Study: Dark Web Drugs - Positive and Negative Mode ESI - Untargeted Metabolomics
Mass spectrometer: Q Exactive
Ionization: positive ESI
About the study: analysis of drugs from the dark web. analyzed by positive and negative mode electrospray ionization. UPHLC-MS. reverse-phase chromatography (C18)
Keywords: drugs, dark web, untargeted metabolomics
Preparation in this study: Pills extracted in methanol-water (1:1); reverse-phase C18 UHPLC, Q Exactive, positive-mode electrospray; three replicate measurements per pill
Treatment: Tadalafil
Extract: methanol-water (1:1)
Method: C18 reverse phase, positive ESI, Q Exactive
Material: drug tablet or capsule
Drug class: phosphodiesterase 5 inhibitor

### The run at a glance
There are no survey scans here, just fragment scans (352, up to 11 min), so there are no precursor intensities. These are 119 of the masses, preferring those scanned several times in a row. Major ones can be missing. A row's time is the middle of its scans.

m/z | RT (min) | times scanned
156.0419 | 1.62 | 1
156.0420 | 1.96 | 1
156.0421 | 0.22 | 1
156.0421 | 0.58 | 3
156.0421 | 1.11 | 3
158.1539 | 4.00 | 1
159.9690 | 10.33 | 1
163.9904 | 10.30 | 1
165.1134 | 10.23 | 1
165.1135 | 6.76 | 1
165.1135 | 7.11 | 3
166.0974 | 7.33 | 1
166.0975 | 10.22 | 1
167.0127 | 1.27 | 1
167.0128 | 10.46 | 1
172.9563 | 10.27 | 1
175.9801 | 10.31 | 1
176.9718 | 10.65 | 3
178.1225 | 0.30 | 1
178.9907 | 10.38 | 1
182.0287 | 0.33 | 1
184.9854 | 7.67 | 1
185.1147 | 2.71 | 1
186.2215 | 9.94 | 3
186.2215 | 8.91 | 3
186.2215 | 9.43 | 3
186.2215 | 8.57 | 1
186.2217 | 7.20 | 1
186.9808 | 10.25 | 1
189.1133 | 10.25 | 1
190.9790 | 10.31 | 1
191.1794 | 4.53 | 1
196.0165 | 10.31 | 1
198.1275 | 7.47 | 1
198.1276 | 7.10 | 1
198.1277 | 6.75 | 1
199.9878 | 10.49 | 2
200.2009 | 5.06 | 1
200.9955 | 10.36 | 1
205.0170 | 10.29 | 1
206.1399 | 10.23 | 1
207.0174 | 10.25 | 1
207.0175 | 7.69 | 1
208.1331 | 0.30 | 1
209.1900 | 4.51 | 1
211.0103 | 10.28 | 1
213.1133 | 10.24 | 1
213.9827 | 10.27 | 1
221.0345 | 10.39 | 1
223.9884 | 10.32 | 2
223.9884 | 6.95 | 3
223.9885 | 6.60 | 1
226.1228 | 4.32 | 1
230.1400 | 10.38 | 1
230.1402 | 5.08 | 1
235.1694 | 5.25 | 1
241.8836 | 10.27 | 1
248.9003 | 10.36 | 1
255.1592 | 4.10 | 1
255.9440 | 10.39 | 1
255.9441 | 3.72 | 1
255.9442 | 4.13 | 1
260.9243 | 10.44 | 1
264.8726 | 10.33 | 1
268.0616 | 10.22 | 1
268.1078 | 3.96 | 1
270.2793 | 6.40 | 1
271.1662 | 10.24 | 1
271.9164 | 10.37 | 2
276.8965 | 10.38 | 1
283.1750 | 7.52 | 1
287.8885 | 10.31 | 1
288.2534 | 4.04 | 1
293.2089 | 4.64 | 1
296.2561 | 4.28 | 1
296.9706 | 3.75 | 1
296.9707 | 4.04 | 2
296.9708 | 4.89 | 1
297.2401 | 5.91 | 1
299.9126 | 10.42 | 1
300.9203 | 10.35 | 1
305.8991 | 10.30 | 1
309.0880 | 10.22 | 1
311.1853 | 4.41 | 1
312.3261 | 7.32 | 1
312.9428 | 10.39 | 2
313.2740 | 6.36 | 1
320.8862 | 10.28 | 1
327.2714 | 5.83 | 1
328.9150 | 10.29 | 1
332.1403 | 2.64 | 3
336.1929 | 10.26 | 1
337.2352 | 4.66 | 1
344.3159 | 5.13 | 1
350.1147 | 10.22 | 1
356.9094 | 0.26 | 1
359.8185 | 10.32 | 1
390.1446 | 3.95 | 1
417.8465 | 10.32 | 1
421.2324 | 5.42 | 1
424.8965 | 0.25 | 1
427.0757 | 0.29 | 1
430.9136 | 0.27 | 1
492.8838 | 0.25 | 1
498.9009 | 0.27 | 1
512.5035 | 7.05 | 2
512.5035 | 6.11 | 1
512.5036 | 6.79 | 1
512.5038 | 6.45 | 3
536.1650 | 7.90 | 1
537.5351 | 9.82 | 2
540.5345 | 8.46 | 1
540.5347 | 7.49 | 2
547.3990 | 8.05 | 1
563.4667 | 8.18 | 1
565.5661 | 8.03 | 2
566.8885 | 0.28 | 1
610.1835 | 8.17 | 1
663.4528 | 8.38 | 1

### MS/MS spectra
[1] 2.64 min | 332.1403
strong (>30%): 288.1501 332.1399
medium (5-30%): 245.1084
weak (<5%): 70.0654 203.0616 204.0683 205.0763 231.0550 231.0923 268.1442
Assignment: Likely formula C17H18FN3O3 ([M+H]+, ion C17H19FN3O3+). Estimated probability 1.00.
Peak formulas, by exact mass: 245.1084 C14H14FN2O+; 288.1501 C16H19FN3O+; 332.1399 C17H19FN3O3+ precursor

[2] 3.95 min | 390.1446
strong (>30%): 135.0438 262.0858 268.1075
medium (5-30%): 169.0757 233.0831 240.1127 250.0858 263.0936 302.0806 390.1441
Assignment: [M+H]+, C22H19N3O4, CN1CC(=O)N2C(Cc3c([nH]c4ccccc34)C2c2ccc3c(c2)OCO3)C1=O, Tadalafil [level 2].
Peak formulas, by exact mass: 135.0438 C8H7O2+; 169.0757 C11H9N2+; 240.1127 C14H14N3O+; 250.0858 C16H12NO2+; 262.0858 C17H12NO2+; 263.0936 C17H13NO2+•; 268.1075 C15H14N3O2+ (piece *C1c2[nH]c3ccccc3c2CC2C(=O)N(C)CC(=O)N21); 302.0806 C19H12NO3+; 390.1441 C22H20N3O4+ precursor

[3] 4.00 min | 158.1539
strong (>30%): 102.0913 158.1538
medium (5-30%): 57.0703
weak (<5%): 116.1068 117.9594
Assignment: Likely formula C9H19NO ([M+H]+, ion C9H20NO+). Estimated probability 0.98.
Peak formulas, by exact mass: 57.0703 C4H9+; 102.0913 C5H12NO+; 158.1538 C9H20NO+ precursor

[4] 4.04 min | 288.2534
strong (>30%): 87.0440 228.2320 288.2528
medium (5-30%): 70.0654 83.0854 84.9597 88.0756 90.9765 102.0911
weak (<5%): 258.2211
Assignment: Likely formula C16H33NO3 ([M+H]+, ion C16H34NO3+). Estimated probability 0.93.
Possible structures for C16H33NO3 [M+H]+ (probability): CCCCCCCCCCN(CCO)CCOC(C)=O (in silico) 20%; something else 80%
Peak formulas, by exact mass: 70.0654 C4H8N+; 83.0854 C6H11+; 87.0440 C4H7O2+; 88.0756 C4H10NO+; 102.0911 C5H12NO+; 228.2320 C14H30NO+; 288.2528 C16H34NO3+ precursor

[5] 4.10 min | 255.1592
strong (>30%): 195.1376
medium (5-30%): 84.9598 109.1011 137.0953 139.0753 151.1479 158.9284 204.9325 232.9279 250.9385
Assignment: Likely formula C14H22O4 ([M+H]+, ion C14H23O4+). Estimated probability 0.89.
Peak formulas, by exact mass: 109.1011 C8H13+; 137.0953 C9H13O+; 139.0753 C8H11O2+; 151.1479 C11H19+; 195.1376 C12H19O2+

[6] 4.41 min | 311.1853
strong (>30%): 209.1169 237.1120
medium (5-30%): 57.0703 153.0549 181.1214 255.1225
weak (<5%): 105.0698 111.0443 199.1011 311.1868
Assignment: Likely formula C17H26O5 ([M+H]+, ion C17H27O5+). Estimated probability 0.82.
Peak formulas, by exact mass: 57.0703 C4H9+; 111.0443 C6H7O2+; 153.0549 C8H9O3+; 181.1214 C11H17O2+; 209.1169 C12H17O3+; 237.1120 C13H17O4+; 255.1225 C13H19O5+; 311.1868 C17H27O5+ precursor

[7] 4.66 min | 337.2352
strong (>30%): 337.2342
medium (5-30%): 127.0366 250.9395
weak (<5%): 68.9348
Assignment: Likely formula C18H34O4 ([M+Na]+, ion C18H34NaO4+).

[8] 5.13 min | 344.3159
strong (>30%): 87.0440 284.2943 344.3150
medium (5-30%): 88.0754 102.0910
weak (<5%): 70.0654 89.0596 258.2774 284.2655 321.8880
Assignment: Likely formula C20H41NO3 ([M+H]+, ion C20H42NO3+). Estimated probability 0.89.
Possible structures for C20H41NO3 [M+H]+ (probability): CCCCCCCCCCCCCCN(CCO)CCOC(C)=O (in silico) 19%; something else 81%
Peak formulas, by exact mass: 70.0654 C4H8N+; 87.0440 C4H7O2+; 88.0754 C4H10NO+; 102.0910 C5H12NO+; 284.2943 C18H38NO+; 344.3150 C20H42NO3+ precursor

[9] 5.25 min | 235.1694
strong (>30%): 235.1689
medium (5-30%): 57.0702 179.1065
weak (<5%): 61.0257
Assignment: Tentatively 3,5-Ditert-butyl-4-hydroxybenzaldehyde, CC(C)(C)c1cc(C=O)cc(C(C)(C)C)c1O or a related isomer (C15H22O2, [M+H]+). Estimated probability 0.52.
Possible structures for C15H22O2 [M+H]+ (probability): 3,5-Ditert-butyl-4-hydroxybenzaldehyde, CC(C)(C)c1cc(C=O)cc(C(C)(C)C)c1O 48%; 3,5-Di-tert-butylsalicylaldehyde, CC(C)(C)c1cc(C=O)c(O)c(C(C)(C)C)c1 16%; 1-(4-butoxyphenyl)pentan-1-one, CCCCOc1ccc(C(=O)CCCC)cc1 11%; something else 25%
Peak formulas, by exact mass: 57.0702 C4H9+; 179.1065 C11H15O2+; 235.1689 C15H23O2+ precursor

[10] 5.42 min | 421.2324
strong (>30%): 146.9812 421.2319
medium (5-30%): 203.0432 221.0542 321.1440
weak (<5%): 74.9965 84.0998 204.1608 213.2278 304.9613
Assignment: Likely formula C18H39O7P ([M+Na]+, ion C18H39NaO7P+). Estimated probability 0.98. Class: Organic phosphoric acids and derivatives.
Possible structures for C18H39O7P [M+Na]+ (probability): Tri(butoxyethyl)phosphate, CCCCOCCOP(=O)(OCCOCCCC)OCCOCCCC 17%; something else 83%
Peak formulas, by exact mass: 146.9812 C2H5NaO4P+; 221.0542 C6H15NaO5P+; 321.1440 C12H27NaO6P+; 421.2319 C18H39NaO7P+ precursor

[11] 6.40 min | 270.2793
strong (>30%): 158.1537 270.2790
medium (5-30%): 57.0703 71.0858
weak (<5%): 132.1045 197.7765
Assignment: Likely formula C17H35NO ([M+H]+, ion C17H36NO+). Estimated probability 0.97.
Possible structures for C17H35NO [M+H]+ (probability): N,N-bis(2-ethylhexyl)formamide, CCCCC(CC)CN(C=O)CC(CC)CCCC 28%; N,N-dioctylformamide, CCCCCCCCN(C=O)CCCCCCCC 6%; N-octylnonanamide, CCCCCCCCNC(=O)CCCCCCCC 4%; something else 62%
Peak formulas, by exact mass: 57.0703 C4H9+; 71.0858 C5H11+; 158.1537 C9H20NO+; 270.2790 C17H36NO+ precursor

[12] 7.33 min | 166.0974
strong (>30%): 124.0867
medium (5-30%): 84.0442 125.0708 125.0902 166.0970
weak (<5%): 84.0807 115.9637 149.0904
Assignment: Likely formula C8H11N3O ([M+H]+, ion C8H12N3O+). Estimated probability 0.98.
Possible structures for C8H11N3O [M+H]+ (probability): N-(4,6-dimethylpyrimidin-2-yl)acetamide, CC(=O)Nc1nc(C)cc(C)n1 5%; N-(2,5-dimethylpyrimidin-4-yl)acetamide, CC(=O)Nc1nc(C)ncc1C (in silico) 5%; something else 90%
Peak formulas, by exact mass: 84.0442 C4H6NO+; 124.0867 C6H10N3+; 125.0708 C6H9N2O+; 166.0970 C8H12N3O+ precursor

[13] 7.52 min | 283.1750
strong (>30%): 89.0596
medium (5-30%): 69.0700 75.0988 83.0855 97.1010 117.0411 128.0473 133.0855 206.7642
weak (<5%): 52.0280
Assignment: [M+H]+ of C12H26O7; best candidate, uncertain: Hexaethylene glycol, OCCOCCOCCOCCOCCOCCO. Estimated probability 0.67. Class: Organooxygen compounds.
Possible structures for C12H26O7 [M+H]+ (probability): Hexaethylene glycol, OCCOCCOCCOCCOCCOCCO 67%; something else 33%
Peak formulas, by exact mass: 69.0700 C5H9+; 83.0855 C6H11+; 89.0596 C4H9O2+; 97.1010 C7H13+; 133.0855 C6H13O3+

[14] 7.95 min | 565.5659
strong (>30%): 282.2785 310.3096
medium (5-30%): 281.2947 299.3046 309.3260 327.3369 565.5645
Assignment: Likely N-[2-(hexadecanoylamino)ethyl]octadecanamide, CCCCCCCCCCCCCCCCCC(=O)NCCNC(=O)CCCCCCCCCCCCCCC or a close isomer (C36H72N2O2, [M+H]+). Estimated probability 0.73.
Peak formulas, by exact mass: 281.2947 C18H37N2+; 282.2785 C18H36NO+; 299.3046 C18H39N2O+; 309.3260 C20H41N2+; 310.3096 C20H40NO+; 327.3369 C20H43N2O+; 565.5645 C36H73N2O2+ precursor

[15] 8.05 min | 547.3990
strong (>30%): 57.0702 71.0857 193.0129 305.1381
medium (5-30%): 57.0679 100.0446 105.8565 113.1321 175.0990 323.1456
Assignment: Likely formula C33H54O6 ([M+H]+, ion C33H55O6+). Estimated probability 0.97.
Peak formulas, by exact mass: 57.0702 C4H9+; 71.0857 C5H11+; 113.1321 C8H17+; 193.0129 C9H5O5+; 305.1381 C17H21O5+

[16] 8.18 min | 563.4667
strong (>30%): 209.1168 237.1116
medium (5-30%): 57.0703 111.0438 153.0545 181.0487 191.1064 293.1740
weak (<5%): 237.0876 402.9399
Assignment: Likely formula C35H62O5 ([M+H]+, ion C35H63O5+). Estimated probability 0.96.
Peak formulas, by exact mass: 57.0703 C4H9+; 111.0438 C6H7O2+; 153.0545 C8H9O3+; 181.0487 C9H9O4+; 191.1064 C12H15O2+; 209.1168 C12H17O3+; 237.1116 C13H17O4+; 293.1740 C17H25O4+

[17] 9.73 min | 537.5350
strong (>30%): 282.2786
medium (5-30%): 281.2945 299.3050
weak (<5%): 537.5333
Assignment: Likely N-[2-(hexadecanoylamino)ethyl]hexadecanamide, CCCCCCCCCCCCCCCC(=O)NCCNC(=O)CCCCCCCCCCCCCCC or a close isomer (C34H68N2O2, [M+H]+). Estimated probability 0.73.
Peak formulas, by exact mass: 281.2945 C18H37N2+; 282.2786 C18H36NO+; 299.3050 C18H39N2O+; 537.5333 C34H69N2O2+ precursor

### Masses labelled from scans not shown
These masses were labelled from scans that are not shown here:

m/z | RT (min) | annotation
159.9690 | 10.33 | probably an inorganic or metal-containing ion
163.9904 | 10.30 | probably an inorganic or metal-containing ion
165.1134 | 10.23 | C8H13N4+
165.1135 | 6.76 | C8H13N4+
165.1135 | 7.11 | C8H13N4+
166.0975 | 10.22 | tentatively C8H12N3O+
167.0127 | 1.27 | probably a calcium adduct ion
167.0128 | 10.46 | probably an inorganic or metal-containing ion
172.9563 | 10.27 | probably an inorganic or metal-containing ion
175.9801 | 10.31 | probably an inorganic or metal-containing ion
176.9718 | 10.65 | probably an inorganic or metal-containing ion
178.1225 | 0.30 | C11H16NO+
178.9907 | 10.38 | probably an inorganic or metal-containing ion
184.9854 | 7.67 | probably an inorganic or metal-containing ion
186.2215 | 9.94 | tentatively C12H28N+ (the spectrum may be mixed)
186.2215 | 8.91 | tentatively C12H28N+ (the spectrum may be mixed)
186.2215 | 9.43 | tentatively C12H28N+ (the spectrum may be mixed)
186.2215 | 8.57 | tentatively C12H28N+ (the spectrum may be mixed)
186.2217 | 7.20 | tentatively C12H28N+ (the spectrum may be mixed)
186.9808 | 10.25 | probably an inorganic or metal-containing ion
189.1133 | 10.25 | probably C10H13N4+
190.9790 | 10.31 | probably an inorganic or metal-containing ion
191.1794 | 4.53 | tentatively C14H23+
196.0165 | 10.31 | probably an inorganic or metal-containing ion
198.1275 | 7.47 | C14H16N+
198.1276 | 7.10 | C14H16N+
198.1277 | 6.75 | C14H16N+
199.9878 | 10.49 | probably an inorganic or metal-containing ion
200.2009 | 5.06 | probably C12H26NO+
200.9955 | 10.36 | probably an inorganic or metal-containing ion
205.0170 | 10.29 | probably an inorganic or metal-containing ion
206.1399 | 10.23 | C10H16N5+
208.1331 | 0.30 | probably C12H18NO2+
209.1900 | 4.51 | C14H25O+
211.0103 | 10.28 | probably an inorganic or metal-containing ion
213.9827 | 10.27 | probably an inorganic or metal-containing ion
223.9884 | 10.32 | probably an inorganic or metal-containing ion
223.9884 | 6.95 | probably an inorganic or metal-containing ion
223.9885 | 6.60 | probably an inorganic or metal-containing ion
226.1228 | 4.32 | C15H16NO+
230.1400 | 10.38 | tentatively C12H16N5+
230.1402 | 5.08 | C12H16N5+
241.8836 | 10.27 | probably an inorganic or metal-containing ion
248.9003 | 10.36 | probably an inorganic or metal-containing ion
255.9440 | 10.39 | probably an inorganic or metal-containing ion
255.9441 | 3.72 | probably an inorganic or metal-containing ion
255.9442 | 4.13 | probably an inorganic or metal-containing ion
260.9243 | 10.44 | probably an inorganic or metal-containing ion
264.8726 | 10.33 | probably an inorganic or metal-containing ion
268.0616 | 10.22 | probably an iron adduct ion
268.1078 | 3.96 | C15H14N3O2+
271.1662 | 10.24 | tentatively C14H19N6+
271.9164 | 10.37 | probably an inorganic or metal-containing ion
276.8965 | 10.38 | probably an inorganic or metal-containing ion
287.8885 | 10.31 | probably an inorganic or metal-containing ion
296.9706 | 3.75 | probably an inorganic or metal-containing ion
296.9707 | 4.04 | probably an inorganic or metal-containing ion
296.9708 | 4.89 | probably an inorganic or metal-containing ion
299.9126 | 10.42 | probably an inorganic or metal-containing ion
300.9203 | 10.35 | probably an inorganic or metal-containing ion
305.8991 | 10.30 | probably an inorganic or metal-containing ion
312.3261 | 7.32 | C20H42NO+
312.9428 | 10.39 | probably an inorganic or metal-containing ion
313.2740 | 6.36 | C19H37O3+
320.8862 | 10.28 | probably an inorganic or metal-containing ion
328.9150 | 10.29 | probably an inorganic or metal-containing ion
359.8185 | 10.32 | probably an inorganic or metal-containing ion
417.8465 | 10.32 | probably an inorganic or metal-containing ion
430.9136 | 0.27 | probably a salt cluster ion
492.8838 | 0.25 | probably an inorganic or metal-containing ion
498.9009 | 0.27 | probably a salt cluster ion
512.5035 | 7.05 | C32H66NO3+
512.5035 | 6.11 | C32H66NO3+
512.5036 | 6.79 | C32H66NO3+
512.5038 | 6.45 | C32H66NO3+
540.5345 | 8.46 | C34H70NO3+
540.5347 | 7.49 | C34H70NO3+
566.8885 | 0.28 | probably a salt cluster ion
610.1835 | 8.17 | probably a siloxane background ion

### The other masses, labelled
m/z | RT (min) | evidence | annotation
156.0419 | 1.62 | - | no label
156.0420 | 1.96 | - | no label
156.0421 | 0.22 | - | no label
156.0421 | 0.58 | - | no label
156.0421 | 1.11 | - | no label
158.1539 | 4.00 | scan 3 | probably C9H19NO [M+H]+
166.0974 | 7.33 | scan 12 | probably C8H11N3O [M+H]+
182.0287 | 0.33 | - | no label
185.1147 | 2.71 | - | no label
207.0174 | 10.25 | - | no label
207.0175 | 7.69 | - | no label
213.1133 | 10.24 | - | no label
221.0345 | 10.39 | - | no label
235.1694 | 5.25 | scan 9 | tentatively 3,5-Ditert-butyl-4-hydroxybenzaldehyde or an isomer, C15H22O2 [M+H]+, usually a lab contaminant
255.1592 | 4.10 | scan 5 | probably C14H22O4 [M+H]+
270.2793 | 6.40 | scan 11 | probably C17H35NO [M+H]+
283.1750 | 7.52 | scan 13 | tentatively Hexaethylene glycol, C12H26O7 [M+H]+, usually a lab contaminant
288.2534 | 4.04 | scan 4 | probably C16H33NO3 [M+H]+
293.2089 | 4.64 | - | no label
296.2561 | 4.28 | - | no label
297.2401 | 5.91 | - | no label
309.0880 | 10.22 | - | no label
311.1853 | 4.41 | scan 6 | probably C17H26O5 [M+H]+
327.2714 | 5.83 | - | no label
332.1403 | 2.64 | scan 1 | probably C17H18FN3O3 [M+H]+
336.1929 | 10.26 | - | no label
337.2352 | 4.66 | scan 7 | probably C18H34O4 [M+Na]+
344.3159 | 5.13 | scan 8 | probably C20H41NO3 [M+H]+
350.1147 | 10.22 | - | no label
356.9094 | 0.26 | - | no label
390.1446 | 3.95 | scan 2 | putatively Tadalafil, C22H19N3O4 [M+H]+
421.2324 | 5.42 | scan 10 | probably C18H39O7P [M+Na]+
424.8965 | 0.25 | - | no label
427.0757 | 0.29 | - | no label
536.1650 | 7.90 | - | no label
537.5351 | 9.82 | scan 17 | likely N-[2-(hexadecanoylamino)ethyl]hexadecanamide or an isomer, C34H68N2O2 [M+H]+, usually a lab contaminant
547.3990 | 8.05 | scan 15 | probably C33H54O6 [M+H]+
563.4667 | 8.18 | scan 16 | probably C35H62O5 [M+H]+
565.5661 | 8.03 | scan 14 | likely N-[2-(hexadecanoylamino)ethyl]octadecanamide or an isomer, C36H72N2O2 [M+H]+, usually a lab contaminant
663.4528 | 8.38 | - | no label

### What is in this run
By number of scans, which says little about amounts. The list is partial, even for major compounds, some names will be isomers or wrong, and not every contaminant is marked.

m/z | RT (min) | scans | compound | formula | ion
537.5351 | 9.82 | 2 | likely N-[2-(hexadecanoylamino)ethyl]hexadecanamide or an isomer, usually a lab contaminant | C34H68N2O2 | [M+H]+
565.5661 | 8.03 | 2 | likely N-[2-(hexadecanoylamino)ethyl]octadecanamide or an isomer, usually a lab contaminant | C36H72N2O2 | [M+H]+
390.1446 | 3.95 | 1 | putatively Tadalafil | C22H19N3O4 | [M+H]+
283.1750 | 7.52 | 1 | tentatively Hexaethylene glycol, usually a lab contaminant | C12H26O7 | [M+H]+
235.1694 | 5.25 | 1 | tentatively 3,5-Ditert-butyl-4-hydroxybenzaldehyde or an isomer, usually a lab contaminant | C15H22O2 | [M+H]+